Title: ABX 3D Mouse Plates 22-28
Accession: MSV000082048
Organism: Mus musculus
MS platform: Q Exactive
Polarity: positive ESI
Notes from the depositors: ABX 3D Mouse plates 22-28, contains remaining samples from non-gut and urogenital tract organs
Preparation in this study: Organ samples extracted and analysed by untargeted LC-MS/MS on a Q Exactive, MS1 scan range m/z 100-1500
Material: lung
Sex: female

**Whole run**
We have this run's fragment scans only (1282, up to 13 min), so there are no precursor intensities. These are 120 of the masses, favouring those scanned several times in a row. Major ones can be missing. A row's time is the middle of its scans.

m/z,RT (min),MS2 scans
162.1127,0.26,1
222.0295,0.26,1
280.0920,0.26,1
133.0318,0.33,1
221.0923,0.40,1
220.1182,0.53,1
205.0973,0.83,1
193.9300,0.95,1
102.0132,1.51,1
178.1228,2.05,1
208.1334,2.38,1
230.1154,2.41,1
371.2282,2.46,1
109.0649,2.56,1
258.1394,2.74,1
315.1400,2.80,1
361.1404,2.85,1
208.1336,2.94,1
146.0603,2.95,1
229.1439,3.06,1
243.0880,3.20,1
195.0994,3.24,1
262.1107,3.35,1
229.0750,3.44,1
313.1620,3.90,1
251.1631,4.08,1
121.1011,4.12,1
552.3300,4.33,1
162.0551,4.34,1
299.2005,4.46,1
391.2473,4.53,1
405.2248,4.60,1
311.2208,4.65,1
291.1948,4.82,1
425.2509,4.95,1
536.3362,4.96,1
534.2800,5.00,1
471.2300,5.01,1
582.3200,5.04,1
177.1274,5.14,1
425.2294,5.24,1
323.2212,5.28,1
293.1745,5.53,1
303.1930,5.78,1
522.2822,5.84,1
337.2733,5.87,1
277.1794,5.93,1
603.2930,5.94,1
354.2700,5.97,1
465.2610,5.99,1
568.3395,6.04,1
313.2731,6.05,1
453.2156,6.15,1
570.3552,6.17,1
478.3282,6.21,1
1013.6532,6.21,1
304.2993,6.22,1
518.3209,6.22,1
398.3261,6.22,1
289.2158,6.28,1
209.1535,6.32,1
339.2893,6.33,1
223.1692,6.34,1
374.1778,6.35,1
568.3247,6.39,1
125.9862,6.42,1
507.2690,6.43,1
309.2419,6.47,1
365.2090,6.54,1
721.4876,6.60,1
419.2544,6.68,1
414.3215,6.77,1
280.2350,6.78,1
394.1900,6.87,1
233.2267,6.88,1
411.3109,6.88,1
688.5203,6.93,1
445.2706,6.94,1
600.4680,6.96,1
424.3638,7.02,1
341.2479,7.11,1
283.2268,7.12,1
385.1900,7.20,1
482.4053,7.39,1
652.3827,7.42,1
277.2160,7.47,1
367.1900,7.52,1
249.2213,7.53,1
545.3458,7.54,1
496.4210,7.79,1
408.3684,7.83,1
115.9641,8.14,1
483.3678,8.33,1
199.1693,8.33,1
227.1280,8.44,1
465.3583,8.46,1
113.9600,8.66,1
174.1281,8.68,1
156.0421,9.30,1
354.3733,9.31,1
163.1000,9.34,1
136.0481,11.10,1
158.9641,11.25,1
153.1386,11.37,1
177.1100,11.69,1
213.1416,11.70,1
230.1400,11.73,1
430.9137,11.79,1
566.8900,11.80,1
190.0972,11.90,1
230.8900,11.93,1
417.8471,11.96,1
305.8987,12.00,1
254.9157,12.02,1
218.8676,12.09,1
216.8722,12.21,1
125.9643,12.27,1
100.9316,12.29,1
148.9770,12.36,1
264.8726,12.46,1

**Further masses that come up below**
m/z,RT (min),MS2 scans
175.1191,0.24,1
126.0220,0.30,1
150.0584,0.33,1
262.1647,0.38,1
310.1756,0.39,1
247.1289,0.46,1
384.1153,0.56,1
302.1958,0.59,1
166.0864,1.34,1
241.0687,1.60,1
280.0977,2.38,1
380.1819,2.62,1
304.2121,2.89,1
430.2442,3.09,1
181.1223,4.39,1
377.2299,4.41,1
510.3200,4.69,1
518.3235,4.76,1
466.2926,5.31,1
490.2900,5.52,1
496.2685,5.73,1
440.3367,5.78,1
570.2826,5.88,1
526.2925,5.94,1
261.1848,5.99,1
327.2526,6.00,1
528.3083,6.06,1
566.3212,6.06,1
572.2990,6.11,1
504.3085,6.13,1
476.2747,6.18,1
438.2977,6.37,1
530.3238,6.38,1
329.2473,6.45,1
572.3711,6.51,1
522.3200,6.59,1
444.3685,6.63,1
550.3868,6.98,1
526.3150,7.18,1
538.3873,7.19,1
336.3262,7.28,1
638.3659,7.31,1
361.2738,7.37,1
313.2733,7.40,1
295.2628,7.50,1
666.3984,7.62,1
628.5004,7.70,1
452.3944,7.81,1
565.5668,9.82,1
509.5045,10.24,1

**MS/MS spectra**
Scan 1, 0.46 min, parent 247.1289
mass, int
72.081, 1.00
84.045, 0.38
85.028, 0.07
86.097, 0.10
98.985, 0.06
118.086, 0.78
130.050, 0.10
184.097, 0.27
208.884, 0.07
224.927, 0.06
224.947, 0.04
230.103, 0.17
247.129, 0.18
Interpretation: Tentatively gamma-glutamylvaline, CC(C)C(NC(=O)CCC(N)C(=O)O)C(=O)O (C10H18N2O5, [M+H]+). (p = 0.70). Class: Carboxylic acids and derivatives.
Candidates for C10H18N2O5 [M+H]+, with the chance of each:
- gamma-glutamylvaline, CC(C)C(NC(=O)CCC(N)C(=O)O)C(=O)O, p=0.70
- 2-amino-5-[[(1S)-1-carboxybutyl]amino]-5-oxopentanoic acid, CCCC(NC(=O)CCC(N)C(=O)O)C(=O)O, p=0.04
- something else, p=0.26
Assigned peaks:
- 72.081 C4H10N+
- 84.045 C4H6NO+
- 85.028 C4H5O2+
- 86.097 C5H12N+
- 118.086 C5H12NO2+
- 130.050 C5H8NO3+
- 184.097 C9H14NO3+ loss of CH5NO2
- 230.103 C10H16NO5+ loss of NH3
- 247.129 C10H19N2O5+ precursor

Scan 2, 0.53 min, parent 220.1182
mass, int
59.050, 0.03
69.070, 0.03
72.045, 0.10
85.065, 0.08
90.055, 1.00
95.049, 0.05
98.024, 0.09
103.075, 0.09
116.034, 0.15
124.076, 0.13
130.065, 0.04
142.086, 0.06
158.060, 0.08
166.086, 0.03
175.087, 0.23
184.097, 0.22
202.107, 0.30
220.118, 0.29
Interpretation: [M+H]+, C9H17NO5, CC(C)(CO)C(O)C(=O)NCCC(=O)O, pantothenic acid [level 2]. Belongs to Organooxygen compounds.
Assigned peaks:
- 59.050 C3H7O+
- 69.070 C5H9+
- 72.045 C3H6NO+
- 85.065 C5H9O+
- 90.055 C3H8NO2+
- 95.049 C6H7O+
- 98.024 C4H4NO2+
- 103.075 C5H11O2+ from *C(O)C(C)(C)CO
- 116.034 C4H6NO3+ from *C(=O)NCCC(=O)O
- 124.076 C7H10NO+
- 142.086 C7H12NO2+ loss of C2H6O3
- 166.086 C9H12NO2+ loss of 3 H2O
- 184.097 C9H14NO3+ loss of 2 H2O
- 202.107 C9H16NO4+ loss of H2O
- 220.118 C9H18NO5+ precursor

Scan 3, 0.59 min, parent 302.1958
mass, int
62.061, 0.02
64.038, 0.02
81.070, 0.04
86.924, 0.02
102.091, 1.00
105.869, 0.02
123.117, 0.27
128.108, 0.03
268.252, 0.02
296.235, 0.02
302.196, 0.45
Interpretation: Tentatively CC1(C)CC(OC(=O)CCC(=O)O)CC(C)(C)N1CCO (C15H27NO5, [M+H]+). (p = 0.64).
Candidates for C15H27NO5 [M+H]+, with the chance of each:
- CC1(C)CC(OC(=O)CCC(=O)O)CC(C)(C)N1CCO, p=0.64
- CC1(C)CC(O)CC(C)(C)N1CCOC(=O)CCC(=O)O, p=0.05
- CCON1C(C)(C)CC(OC(=O)CCC(=O)O)CC1(C)C, p=0.04
- CC(O)N1C(C)(C)CC(OC(=O)CCC(=O)O)CC1(C)C, p=0.03
- something else, p=0.24
Assigned peaks:
- 102.091 C5H12NO+
- 123.117 C9H15+
- 302.196 C15H28NO5+ precursor

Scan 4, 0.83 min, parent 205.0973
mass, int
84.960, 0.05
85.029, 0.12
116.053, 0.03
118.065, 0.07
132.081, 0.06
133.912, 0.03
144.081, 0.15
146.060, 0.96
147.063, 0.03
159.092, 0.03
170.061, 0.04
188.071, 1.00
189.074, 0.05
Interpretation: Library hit: Tryptophan; C11H12N2O2; [M+H]+; NC(Cc1c[nH]c2ccccc12)C(=O)O. Ambiguous: O=C(O)CNCc1c[nH]c2ccccc12 fits too. Compound class: Organoheterocyclic compounds / Indoles and derivatives.
Assigned peaks:
- 118.065 C8H8N+ loss of C3H5NO2
- 132.081 C9H10N+ loss of C2H3NO2
- 144.081 C10H10N+ loss of CH3NO2
- 146.060 C9H8NO+ loss of C2H5NO
- 159.092 C10H11N2+ loss of CH2O2
- 170.061 C11H8NO+ loss of H2O + NH3
- 188.071 C11H10NO2+ loss of NH3

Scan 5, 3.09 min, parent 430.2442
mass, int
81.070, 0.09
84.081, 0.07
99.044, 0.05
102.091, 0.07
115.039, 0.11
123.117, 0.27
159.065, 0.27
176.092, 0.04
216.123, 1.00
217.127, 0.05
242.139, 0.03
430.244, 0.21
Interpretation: Likely COC(=O)CCC(=O)OCCN1C(C)(C)CC(OC(=O)CCC(=O)OC)CC1(C)C (C21H35NO8, [M+H]+). (p = 0.78). Class: Carboxylic acids and derivatives.
Candidates for C21H35NO8 [M+H]+, with the chance of each:
- COC(=O)CCC(=O)OCCN1C(C)(C)CC(OC(=O)CCC(=O)OC)CC1(C)C, p=0.78
- something else, p=0.22
Assigned peaks:
- 81.070 C6H9+
- 84.081 C5H10N+ tetrahydropyridinium (piperidine type)
- 99.044 C5H7O2+
- 102.091 C5H12NO+
- 115.039 C5H7O3+ from *C(=O)CCC(=O)OC
- 123.117 C9H15+
- 159.065 C7H11O4+ from *CCOC(=O)CCC(=O)OC
- 176.092 C7H14NO4+
- 216.123 C10H18NO4+
- 430.244 C21H36NO8+ precursor

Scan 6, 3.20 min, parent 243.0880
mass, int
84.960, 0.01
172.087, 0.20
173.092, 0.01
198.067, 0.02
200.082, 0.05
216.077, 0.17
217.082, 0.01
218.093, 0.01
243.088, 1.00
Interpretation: lumichrome, Cc1cc2nc3[nH]c(=O)[nH]c(=O)c3nc2cc1C; C12H10N4O2, [M+H]+. No standard was run. (p = 0.95). Class: Pteridines and derivatives.
Candidates for C12H10N4O2 [M+H]+, with the chance of each:
- lumichrome, Cc1cc2nc3[nH]c(=O)[nH]c(=O)c3nc2cc1C, p=0.95
- something else, p=0.05
Assigned peaks:
- 172.087 C10H10N3+ loss of C2HNO2
- 198.067 C11H8N3O+ loss of CH3NO
- 200.082 C11H10N3O+ loss of HNCO
- 216.077 C11H10N3O2+ loss of HCN
- 243.088 C12H11N4O2+ precursor

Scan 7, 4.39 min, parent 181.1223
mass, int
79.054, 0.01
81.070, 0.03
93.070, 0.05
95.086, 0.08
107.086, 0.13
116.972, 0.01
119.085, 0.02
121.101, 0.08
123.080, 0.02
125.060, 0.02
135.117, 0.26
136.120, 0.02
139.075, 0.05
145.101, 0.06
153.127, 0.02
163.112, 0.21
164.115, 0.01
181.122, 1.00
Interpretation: C11H16O2, seen as [M+H]+. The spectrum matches Dihydroactinidiolide, CC1(C)CCCC2(C)OC(=O)C=C12 (MSI level 2). (Organoheterocyclic compounds > Benzofurans).
Assigned peaks:
- 79.054 C6H7+
- 81.070 C6H9+
- 93.070 C7H9+ loss of C4H8O2
- 95.086 C7H11+ loss of C4H6O2
- 107.086 C8H11+ loss of C3H6O2
- 119.085 C9H11+ loss of C2H6O2
- 121.101 C9H13+ loss of C2H4O2
- 123.080 C8H11O+ loss of C3H6O
- 125.060 C7H9O2+ loss of C4H8
- 135.117 C10H15+ loss of CH2O2
- 139.075 C8H11O2+ loss of C3H6
- 145.101 C11H13+ loss of 2 H2O
- 153.127 C10H17O+ loss of CO
- 163.112 C11H15O+ loss of H2O
- 181.122 C11H17O2+ precursor

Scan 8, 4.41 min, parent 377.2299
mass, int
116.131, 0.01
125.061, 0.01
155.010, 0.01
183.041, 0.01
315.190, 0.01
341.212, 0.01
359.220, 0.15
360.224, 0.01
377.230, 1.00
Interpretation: Tentatively dinoprost, CCCCCC(O)C=CC1C(O)CC(O)C1CC=CCCCC(=O)O (C20H34O5, [M+Na]+). (p = 0.64). Class: Fatty Acyls.
Candidates for C20H34O5 [M+Na]+, with the chance of each:
- dinoprost, CCCCCC(O)C=CC1C(O)CC(O)C1CC=CCCCC(=O)O, p=0.64
- 5-F2c-IsoP, CCCCCC=CCC1C(O)CC(O)C1C=CC(O)CCCC(=O)O, p=0.08
- CCC(O)C=CC1C(O)CC(O)C1CC=CCCCCCCC(=O)O, p=0.05
- 11-epi-8-F2t-IsoP, CCCCCC1C(O)CC(O)C1C=CC(O)CC=CCCCC(=O)O, p=0.05
- CCCCCC=CCC(O)C=CC1C(O)CC(O)C1CCCC(=O)O, p=0.04
- something else, p=0.14
Assigned peaks:
- 125.061 C7H9O2+
- 359.220 C20H32NaO4+ loss of H2O
- 377.230 C20H34NaO5+ precursor

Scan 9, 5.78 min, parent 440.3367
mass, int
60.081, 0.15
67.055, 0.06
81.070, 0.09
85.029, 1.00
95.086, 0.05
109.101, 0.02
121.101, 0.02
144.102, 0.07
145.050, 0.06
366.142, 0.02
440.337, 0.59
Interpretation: Lipid: CAR 18:2;O (C25H45NO5, [M+H]+).
Assigned peaks:
- 60.081 C3H10N+
- 67.055 C5H7+
- 81.070 C6H9+
- 85.029 C4H5O2+
- 95.086 C7H11+
- 144.102 C7H14NO2+
- 145.050 C6H9O4+
- 440.337 C25H46NO5+ precursor

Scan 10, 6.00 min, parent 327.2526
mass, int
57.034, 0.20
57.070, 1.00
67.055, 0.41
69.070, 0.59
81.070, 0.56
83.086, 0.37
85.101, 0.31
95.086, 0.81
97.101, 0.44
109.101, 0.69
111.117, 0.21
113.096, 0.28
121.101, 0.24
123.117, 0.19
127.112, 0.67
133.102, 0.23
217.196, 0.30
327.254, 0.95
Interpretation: A weak lead: MG 16:1;O, C19H36O5, [M+H-H2O]+. (p = 0.55).
Assigned peaks:
- 57.034 C3H5O+
- 57.070 C4H9+
- 67.055 C5H7+
- 69.070 C5H9+
- 81.070 C6H9+
- 83.086 C6H11+
- 85.101 C6H13+
- 95.086 C7H11+
- 97.101 C7H13+
- 109.101 C8H13+
- 111.117 C8H15+
- 113.096 C7H13O+
- 121.101 C9H13+
- 123.117 C9H15+
- 127.112 C8H15O+
- 133.102 C10H13+
- 217.196 C16H25+
- 327.254 C19H35O4+ precursor

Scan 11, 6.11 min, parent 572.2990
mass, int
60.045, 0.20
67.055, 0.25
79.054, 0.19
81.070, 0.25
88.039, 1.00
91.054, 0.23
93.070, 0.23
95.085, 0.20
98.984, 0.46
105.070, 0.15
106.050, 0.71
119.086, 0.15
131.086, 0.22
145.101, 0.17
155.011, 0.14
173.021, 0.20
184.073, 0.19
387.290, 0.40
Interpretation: A weak lead: LPS 22:5, C28H46NO9P, [M+H]+. (p = 0.57).
Assigned peaks:
- 60.045 C2H6NO+
- 67.055 C5H7+
- 79.054 C6H7+
- 81.070 C6H9+
- 88.039 C3H6NO2+
- 91.054 C7H7+
- 93.070 C7H9+
- 95.085 C7H11+
- 98.984 H4O4P+
- 105.070 C8H9+
- 106.050 C3H8NO3+
- 119.086 C9H11+
- 131.086 C10H11+
- 145.101 C11H13+
- 155.011 C3H8O5P+
- 173.021 C3H10O6P+
- 184.073 C5H15NO4P+
- 387.290 C25H39O3+

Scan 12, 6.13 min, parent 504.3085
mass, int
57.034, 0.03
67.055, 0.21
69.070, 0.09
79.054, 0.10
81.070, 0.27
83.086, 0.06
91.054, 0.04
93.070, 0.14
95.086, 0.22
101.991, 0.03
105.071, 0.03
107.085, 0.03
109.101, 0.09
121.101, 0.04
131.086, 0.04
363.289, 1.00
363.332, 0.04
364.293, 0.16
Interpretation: lysophosphatidylethanolamine; LPE 20:3; C25H46NO7P; [M+H]+.
Assigned peaks:
- 67.055 C5H7+
- 69.070 C5H9+
- 79.054 C6H7+
- 81.070 C6H9+
- 83.086 C6H11+
- 93.070 C7H9+
- 95.086 C7H11+
- 109.101 C8H13+
- 131.086 C10H11+
- 363.289 C23H39O3+

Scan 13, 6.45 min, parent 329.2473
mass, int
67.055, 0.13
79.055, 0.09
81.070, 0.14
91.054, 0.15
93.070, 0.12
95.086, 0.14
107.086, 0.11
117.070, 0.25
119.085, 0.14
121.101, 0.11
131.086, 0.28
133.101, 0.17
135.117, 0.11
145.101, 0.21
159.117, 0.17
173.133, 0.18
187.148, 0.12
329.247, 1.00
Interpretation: Likely the lipid FA 22:5;O (C22H34O3, [M+H-H2O]+). (p = 0.84).
Assigned peaks:
- 67.055 C5H7+
- 79.055 C6H7+
- 81.070 C6H9+
- 91.054 C7H7+
- 93.070 C7H9+
- 95.086 C7H11+
- 107.086 C8H11+
- 117.070 C9H9+
- 119.085 C9H11+
- 121.101 C9H13+
- 131.086 C10H11+
- 133.101 C10H13+
- 135.117 C10H15+
- 145.101 C11H13+
- 159.117 C12H15+
- 173.133 C13H17+
- 187.148 C14H19+
- 329.247 C22H33O2+ precursor

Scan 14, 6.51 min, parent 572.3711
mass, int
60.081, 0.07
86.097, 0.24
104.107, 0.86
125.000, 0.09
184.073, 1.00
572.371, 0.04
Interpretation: lysophosphatidylcholine; LPC 22:4; C30H54NO7P; [M+H]+.
Assigned peaks:
- 60.081 C3H10N+
- 86.097 C5H12N+
- 104.107 C5H14NO+
- 125.000 C2H6O4P+
- 184.073 C5H15NO4P+
- 572.371 C30H55NO7P+ precursor

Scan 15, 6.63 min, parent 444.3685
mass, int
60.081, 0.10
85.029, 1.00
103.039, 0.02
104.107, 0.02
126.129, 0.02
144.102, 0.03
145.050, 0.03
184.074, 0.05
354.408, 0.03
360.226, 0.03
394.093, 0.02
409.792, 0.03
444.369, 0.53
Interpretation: Level 3: CAR 18:0;O | C25H49NO5 | [M+H]+.
Assigned peaks:
- 60.081 C3H10N+
- 85.029 C4H5O2+
- 444.369 C25H50NO5+ precursor

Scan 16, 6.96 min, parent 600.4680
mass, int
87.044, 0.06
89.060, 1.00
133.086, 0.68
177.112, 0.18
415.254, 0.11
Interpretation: [M+NH4]+ of C30H62O10; probably Polidocanol, CCCCCCCCCCCCOCCOCCOCCOCCOCCOCCOCCOCCOCCO or a near isomer. (p = 0.86). Class: Organooxygen compounds.
Assigned peaks:
- 87.044 C4H7O2+
- 89.060 C4H9O2+
- 133.086 C6H13O3+
- 177.112 C8H17O4+
- 415.254 C18H39O10+

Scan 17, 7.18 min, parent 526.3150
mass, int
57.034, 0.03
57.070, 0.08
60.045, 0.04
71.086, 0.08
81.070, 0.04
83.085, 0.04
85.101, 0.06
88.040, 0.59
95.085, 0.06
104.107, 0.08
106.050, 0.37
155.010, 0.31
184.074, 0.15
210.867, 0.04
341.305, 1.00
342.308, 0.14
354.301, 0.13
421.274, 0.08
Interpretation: A weak lead: LPS 18:0, C24H48NO9P, [M+H]+. (p = 0.67).
Assigned peaks:
- 57.070 C4H9+
- 60.045 C2H6NO+
- 71.086 C5H11+
- 85.101 C6H13+
- 88.040 C3H6NO2+
- 95.085 C7H11+
- 104.107 C5H14NO+
- 106.050 C3H8NO3+
- 155.010 C3H8O5P+
- 184.074 C5H15NO4P+
- 341.305 C21H41O3+
- 354.301 C21H40NO3+

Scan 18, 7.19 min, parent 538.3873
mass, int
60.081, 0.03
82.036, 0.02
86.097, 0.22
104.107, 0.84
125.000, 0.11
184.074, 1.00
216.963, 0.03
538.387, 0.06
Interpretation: Level 3: LPC 19:0 | C27H56NO7P | [M+H]+.
Assigned peaks:
- 86.097 C5H12N+
- 104.107 C5H14NO+
- 125.000 C2H6O4P+
- 184.074 C5H15NO4P+
- 538.387 C27H57NO7P+ precursor

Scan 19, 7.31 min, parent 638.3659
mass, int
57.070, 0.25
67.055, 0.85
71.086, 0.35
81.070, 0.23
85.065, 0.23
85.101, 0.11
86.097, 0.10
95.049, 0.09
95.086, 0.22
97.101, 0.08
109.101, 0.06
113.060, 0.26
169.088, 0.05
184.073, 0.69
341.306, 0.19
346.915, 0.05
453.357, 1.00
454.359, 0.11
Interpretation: A weak lead: PS 24:1;O, C30H56NO11P, [M+H]+. (p = 0.79).
Assigned peaks:
- 57.070 C4H9+
- 67.055 C5H7+
- 71.086 C5H11+
- 81.070 C6H9+
- 85.065 C5H9O+
- 85.101 C6H13+
- 86.097 C5H12N+
- 95.049 C6H7O+
- 95.086 C7H11+
- 97.101 C7H13+
- 109.101 C8H13+
- 113.060 C6H9O2+
- 184.073 C5H15NO4P+
- 341.306 C21H41O3+
- 453.357 C27H49O5+

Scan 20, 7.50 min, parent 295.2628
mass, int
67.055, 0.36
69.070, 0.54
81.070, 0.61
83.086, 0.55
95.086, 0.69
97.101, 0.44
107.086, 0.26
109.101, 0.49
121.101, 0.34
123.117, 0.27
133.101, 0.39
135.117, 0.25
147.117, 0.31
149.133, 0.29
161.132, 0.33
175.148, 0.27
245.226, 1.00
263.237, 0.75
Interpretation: A weak lead: FA 18:1;O methyl ester, C19H36O3, [M+H-H2O]+. (p = 0.66).
Assigned peaks:
- 67.055 C5H7+
- 69.070 C5H9+
- 81.070 C6H9+
- 83.086 C6H11+
- 95.086 C7H11+
- 97.101 C7H13+
- 107.086 C8H11+
- 109.101 C8H13+
- 121.101 C9H13+
- 123.117 C9H15+
- 133.101 C10H13+
- 135.117 C10H15+
- 147.117 C11H15+
- 149.133 C11H17+
- 161.132 C12H17+
- 245.226 C18H29+
- 263.237 C18H31O+ loss of CH4O

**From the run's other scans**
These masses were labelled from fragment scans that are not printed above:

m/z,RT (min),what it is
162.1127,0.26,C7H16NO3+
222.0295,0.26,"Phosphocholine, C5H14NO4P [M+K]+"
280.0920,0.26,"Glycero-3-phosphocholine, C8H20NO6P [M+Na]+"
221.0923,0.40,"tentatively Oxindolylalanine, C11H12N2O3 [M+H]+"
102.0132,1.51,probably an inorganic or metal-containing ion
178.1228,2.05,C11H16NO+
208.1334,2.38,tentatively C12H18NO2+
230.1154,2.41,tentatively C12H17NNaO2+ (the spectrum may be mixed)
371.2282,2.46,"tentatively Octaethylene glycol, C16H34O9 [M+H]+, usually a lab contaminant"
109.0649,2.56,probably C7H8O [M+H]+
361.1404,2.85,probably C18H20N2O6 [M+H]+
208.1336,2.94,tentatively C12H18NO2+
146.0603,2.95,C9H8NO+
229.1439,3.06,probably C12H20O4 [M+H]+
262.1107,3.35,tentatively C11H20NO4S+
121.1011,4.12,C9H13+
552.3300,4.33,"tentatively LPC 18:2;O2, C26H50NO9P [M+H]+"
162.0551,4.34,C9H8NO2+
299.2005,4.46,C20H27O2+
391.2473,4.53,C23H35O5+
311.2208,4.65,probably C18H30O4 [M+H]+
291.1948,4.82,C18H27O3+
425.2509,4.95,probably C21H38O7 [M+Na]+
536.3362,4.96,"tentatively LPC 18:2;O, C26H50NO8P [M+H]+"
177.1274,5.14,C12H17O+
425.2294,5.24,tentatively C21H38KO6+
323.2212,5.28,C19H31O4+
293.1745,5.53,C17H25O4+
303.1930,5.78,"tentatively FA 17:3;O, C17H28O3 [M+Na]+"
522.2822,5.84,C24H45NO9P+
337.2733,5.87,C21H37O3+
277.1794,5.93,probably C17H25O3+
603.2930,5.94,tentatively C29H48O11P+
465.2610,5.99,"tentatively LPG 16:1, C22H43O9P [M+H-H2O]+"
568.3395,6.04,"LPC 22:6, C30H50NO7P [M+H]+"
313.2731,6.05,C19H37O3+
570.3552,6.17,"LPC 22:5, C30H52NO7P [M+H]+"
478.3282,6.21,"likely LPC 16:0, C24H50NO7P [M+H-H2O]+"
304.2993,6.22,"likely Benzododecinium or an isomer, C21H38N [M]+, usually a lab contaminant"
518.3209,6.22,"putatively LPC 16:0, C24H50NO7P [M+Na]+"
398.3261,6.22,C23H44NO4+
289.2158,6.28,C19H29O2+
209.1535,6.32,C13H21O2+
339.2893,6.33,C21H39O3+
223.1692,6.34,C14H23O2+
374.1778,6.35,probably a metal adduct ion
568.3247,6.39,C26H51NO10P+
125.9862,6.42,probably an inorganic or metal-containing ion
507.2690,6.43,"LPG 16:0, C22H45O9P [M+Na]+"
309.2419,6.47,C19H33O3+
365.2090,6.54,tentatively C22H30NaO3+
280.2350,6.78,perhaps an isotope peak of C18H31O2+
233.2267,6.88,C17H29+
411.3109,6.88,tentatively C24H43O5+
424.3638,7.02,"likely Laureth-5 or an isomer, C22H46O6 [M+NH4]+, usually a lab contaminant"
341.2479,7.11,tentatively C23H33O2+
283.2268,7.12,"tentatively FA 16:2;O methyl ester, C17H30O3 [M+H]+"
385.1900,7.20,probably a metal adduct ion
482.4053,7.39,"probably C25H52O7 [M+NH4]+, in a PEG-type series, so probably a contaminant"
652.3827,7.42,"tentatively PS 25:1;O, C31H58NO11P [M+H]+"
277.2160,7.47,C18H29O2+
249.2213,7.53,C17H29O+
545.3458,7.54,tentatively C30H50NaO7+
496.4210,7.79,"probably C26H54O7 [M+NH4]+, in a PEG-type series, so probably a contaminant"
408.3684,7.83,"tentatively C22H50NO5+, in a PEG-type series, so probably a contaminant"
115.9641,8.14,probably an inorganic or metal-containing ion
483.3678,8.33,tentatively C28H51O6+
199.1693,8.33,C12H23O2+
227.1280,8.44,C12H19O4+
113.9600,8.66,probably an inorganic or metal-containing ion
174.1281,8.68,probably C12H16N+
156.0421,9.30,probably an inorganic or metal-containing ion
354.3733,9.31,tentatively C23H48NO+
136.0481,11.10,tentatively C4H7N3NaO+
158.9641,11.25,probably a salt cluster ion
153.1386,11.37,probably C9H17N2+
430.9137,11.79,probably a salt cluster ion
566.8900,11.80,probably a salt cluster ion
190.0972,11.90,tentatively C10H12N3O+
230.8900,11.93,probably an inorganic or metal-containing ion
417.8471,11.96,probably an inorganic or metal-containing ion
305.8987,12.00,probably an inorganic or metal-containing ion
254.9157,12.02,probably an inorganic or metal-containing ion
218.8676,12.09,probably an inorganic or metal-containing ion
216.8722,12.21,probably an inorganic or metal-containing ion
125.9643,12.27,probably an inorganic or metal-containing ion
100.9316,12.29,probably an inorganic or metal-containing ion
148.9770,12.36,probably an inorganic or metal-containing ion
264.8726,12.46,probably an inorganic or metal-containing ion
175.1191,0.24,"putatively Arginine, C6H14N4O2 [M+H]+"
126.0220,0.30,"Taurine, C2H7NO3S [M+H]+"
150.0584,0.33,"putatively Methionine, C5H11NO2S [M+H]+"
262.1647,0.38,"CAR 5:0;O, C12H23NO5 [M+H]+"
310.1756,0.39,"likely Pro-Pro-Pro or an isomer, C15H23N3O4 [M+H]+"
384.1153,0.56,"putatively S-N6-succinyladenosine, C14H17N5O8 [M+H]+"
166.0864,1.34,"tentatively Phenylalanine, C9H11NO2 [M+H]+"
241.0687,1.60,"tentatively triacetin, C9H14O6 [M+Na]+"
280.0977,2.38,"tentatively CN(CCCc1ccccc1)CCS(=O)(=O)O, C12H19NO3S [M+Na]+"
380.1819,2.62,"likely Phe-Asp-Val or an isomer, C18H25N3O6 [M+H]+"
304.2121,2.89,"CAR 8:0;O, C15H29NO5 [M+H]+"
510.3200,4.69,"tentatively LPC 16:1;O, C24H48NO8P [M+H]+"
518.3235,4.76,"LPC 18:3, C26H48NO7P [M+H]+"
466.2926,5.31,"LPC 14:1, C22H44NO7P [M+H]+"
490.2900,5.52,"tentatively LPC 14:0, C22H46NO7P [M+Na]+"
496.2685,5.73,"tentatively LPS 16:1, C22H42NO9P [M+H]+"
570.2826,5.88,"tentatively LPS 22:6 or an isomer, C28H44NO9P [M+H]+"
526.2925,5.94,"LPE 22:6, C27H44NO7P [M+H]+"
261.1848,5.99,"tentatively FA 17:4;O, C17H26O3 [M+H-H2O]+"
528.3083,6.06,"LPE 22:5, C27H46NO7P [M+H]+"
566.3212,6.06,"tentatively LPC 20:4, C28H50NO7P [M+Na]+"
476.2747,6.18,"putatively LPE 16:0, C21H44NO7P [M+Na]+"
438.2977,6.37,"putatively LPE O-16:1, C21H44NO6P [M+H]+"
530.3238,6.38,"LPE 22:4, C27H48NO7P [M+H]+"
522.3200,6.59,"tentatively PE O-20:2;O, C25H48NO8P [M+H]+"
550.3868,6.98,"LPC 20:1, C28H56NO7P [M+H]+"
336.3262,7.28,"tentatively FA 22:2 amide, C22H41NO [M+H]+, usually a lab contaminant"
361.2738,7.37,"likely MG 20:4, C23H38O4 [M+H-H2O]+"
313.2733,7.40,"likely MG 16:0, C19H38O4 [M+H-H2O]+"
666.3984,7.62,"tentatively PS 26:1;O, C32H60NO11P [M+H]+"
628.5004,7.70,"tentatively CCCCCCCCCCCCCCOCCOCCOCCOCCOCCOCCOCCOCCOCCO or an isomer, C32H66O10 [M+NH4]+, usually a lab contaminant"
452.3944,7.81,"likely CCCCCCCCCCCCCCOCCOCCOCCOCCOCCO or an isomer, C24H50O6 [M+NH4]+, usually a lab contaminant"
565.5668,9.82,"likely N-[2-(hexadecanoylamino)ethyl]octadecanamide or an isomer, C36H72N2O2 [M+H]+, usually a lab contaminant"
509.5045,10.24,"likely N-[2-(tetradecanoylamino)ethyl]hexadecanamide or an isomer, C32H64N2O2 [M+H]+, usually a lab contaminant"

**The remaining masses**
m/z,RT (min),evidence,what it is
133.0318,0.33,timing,probably [M+H-NH3]+ of the molecule that gives 150.0584 (putatively Methionine)
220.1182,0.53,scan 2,"putatively pantothenic acid, C9H17NO5 [M+H]+"
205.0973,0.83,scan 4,"putatively Tryptophan or an isomer, C11H12N2O2 [M+H]+"
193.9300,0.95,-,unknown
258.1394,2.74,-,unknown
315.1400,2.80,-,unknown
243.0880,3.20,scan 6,"lumichrome, C12H10N4O2 [M+H]+"
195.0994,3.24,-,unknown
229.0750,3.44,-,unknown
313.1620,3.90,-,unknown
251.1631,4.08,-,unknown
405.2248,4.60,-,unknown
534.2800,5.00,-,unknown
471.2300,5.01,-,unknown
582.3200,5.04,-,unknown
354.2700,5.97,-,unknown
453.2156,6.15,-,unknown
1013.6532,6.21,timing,probably [2M+Na]+ of the molecule that gives 518.3209 (putatively LPC 16:0)
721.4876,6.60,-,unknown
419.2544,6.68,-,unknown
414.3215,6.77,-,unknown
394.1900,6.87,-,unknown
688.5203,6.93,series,"probably an ethoxylated polymer, one of a series 44.026 Da apart in neutral mass"
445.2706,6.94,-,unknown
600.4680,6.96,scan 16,"likely Polidocanol or an isomer, C30H62O10 [M+NH4]+, usually a lab contaminant"
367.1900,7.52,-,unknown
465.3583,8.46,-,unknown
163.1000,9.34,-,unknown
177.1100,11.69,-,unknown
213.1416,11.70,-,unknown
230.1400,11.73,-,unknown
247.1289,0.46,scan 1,"tentatively gamma-glutamylvaline, C10H18N2O5 [M+H]+"
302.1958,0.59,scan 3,"tentatively CC1(C)CC(OC(=O)CCC(=O)O)CC(C)(C)N1CCO, C15H27NO5 [M+H]+, usually a lab contaminant"
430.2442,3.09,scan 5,"likely COC(=O)CCC(=O)OCCN1C(C)(C)CC(OC(=O)CCC(=O)OC)CC1(C)C, C21H35NO8 [M+H]+, usually a lab contaminant"
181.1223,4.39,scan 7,"putatively Dihydroactinidiolide, C11H16O2 [M+H]+"
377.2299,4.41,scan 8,"tentatively dinoprost, C20H34O5 [M+Na]+"
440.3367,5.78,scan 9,"CAR 18:2;O, C25H45NO5 [M+H]+"
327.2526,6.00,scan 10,"tentatively MG 16:1;O, C19H36O5 [M+H-H2O]+"
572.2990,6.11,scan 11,"tentatively LPS 22:5, C28H46NO9P [M+H]+"
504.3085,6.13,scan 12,"LPE 20:3, C25H46NO7P [M+H]+"
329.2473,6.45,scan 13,"likely FA 22:5;O, C22H34O3 [M+H-H2O]+"
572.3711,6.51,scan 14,"LPC 22:4, C30H54NO7P [M+H]+"
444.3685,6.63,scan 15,"CAR 18:0;O, C25H49NO5 [M+H]+"
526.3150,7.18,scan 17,"tentatively LPS 18:0, C24H48NO9P [M+H]+"
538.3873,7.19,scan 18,"LPC 19:0, C27H56NO7P [M+H]+"
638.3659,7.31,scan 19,"tentatively PS 24:1;O, C30H56NO11P [M+H]+"
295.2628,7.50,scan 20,"tentatively FA 18:1;O methyl ester, C19H36O3 [M+H-H2O]+"

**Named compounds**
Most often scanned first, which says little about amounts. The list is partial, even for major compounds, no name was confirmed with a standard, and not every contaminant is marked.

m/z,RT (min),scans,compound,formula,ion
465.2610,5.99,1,tentatively LPG 16:1,C22H43O9P,[M+H-H2O]+
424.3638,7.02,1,"likely Laureth-5 or an isomer, usually a lab contaminant",C22H46O6,[M+NH4]+
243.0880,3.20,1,lumichrome,C12H10N4O2,[M+H]+
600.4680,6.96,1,"likely Polidocanol or an isomer, usually a lab contaminant",C30H62O10,[M+NH4]+
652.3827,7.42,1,tentatively PS 25:1;O,C31H58NO11P,[M+H]+
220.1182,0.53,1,putatively pantothenic acid,C9H17NO5,[M+H]+
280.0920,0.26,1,Glycero-3-phosphocholine,C8H20NO6P,[M+Na]+
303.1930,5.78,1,tentatively FA 17:3;O,C17H28O3,[M+Na]+
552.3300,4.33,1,tentatively LPC 18:2;O2,C26H50NO9P,[M+H]+
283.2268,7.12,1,tentatively FA 16:2;O methyl ester,C17H30O3,[M+H]+
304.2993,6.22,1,"likely Benzododecinium or an isomer, usually a lab contaminant",C21H38N,[M]+
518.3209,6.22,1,putatively LPC 16:0,C24H50NO7P,[M+Na]+
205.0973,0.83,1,putatively Tryptophan or an isomer,C11H12N2O2,[M+H]+
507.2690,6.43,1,LPG 16:0,C22H45O9P,[M+Na]+
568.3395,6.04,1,LPC 22:6,C30H50NO7P,[M+H]+
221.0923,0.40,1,tentatively Oxindolylalanine,C11H12N2O3,[M+H]+
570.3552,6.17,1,LPC 22:5,C30H52NO7P,[M+H]+
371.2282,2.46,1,"tentatively Octaethylene glycol, usually a lab contaminant",C16H34O9,[M+H]+
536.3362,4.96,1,tentatively LPC 18:2;O,C26H50NO8P,[M+H]+
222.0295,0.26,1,Phosphocholine,C5H14NO4P,[M+K]+
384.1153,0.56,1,putatively S-N6-succinyladenosine,C14H17N5O8,[M+H]+
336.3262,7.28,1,"tentatively FA 22:2 amide, usually a lab contaminant",C22H41NO,[M+H]+
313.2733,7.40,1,likely MG 16:0,C19H38O4,[M+H-H2O]+
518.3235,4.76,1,LPC 18:3,C26H48NO7P,[M+H]+
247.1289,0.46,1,tentatively gamma-glutamylvaline,C10H18N2O5,[M+H]+
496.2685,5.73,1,tentatively LPS 16:1,C22H42NO9P,[M+H]+
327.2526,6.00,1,tentatively MG 16:1;O,C19H36O5,[M+H-H2O]+
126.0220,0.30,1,Taurine,C2H7NO3S,[M+H]+
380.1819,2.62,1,likely Phe-Asp-Val or an isomer,C18H25N3O6,[M+H]+
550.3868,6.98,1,LPC 20:1,C28H56NO7P,[M+H]+
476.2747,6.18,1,putatively LPE 16:0,C21H44NO7P,[M+Na]+
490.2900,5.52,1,tentatively LPC 14:0,C22H46NO7P,[M+Na]+
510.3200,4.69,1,tentatively LPC 16:1;O,C24H48NO8P,[M+H]+
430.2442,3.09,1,"likely COC(=O)CCC(=O)OCCN1C(C)(C)CC(OC(=O)CCC(=O)OC)CC1(C)C, usually a lab contaminant",C21H35NO8,[M+H]+
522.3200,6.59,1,tentatively PE O-20:2;O,C25H48NO8P,[M+H]+
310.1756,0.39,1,likely Pro-Pro-Pro or an isomer,C15H23N3O4,[M+H]+
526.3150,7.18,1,tentatively LPS 18:0,C24H48NO9P,[M+H]+
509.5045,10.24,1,"likely N-[2-(tetradecanoylamino)ethyl]hexadecanamide or an isomer, usually a lab contaminant",C32H64N2O2,[M+H]+
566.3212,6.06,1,tentatively LPC 20:4,C28H50NO7P,[M+Na]+
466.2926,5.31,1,LPC 14:1,C22H44NO7P,[M+H]+
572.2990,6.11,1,tentatively LPS 22:5,C28H46NO9P,[M+H]+
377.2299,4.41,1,tentatively dinoprost,C20H34O5,[M+Na]+
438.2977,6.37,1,putatively LPE O-16:1,C21H44NO6P,[M+H]+
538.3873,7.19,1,LPC 19:0,C27H56NO7P,[M+H]+
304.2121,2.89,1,CAR 8:0;O,C15H29NO5,[M+H]+
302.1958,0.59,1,"tentatively CC1(C)CC(OC(=O)CCC(=O)O)CC(C)(C)N1CCO, usually a lab contaminant",C15H27NO5,[M+H]+
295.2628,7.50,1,tentatively FA 18:1;O methyl ester,C19H36O3,[M+H-H2O]+
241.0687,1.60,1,tentatively triacetin,C9H14O6,[M+Na]+
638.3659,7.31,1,tentatively PS 24:1;O,C30H56NO11P,[M+H]+
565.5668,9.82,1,"likely N-[2-(hexadecanoylamino)ethyl]octadecanamide or an isomer, usually a lab contaminant",C36H72N2O2,[M+H]+
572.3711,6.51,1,LPC 22:4,C30H54NO7P,[M+H]+
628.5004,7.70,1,"tentatively CCCCCCCCCCCCCCOCCOCCOCCOCCOCCOCCOCCOCCOCCO or an isomer, usually a lab contaminant",C32H66O10,[M+NH4]+
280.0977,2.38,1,tentatively CN(CCCc1ccccc1)CCS(=O)(=O)O,C12H19NO3S,[M+Na]+
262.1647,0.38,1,CAR 5:0;O,C12H23NO5,[M+H]+
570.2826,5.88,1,tentatively LPS 22:6 or an isomer,C28H44NO9P,[M+H]+
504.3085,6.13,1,LPE 20:3,C25H46NO7P,[M+H]+
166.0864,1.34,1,tentatively Phenylalanine,C9H11NO2,[M+H]+
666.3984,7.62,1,tentatively PS 26:1;O,C32H60NO11P,[M+H]+
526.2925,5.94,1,LPE 22:6,C27H44NO7P,[M+H]+
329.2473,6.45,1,likely FA 22:5;O,C22H34O3,[M+H-H2O]+
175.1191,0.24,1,putatively Arginine,C6H14N4O2,[M+H]+
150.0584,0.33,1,putatively Methionine,C5H11NO2S,[M+H]+
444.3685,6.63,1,CAR 18:0;O,C25H49NO5,[M+H]+
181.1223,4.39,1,putatively Dihydroactinidiolide,C11H16O2,[M+H]+
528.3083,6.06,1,LPE 22:5,C27H46NO7P,[M+H]+
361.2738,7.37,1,likely MG 20:4,C23H38O4,[M+H-H2O]+
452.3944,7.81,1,"likely CCCCCCCCCCCCCCOCCOCCOCCOCCOCCO or an isomer, usually a lab contaminant",C24H50O6,[M+NH4]+
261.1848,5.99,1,tentatively FA 17:4;O,C17H26O3,[M+H-H2O]+
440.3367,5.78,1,CAR 18:2;O,C25H45NO5,[M+H]+
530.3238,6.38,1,LPE 22:4,C27H48NO7P,[M+H]+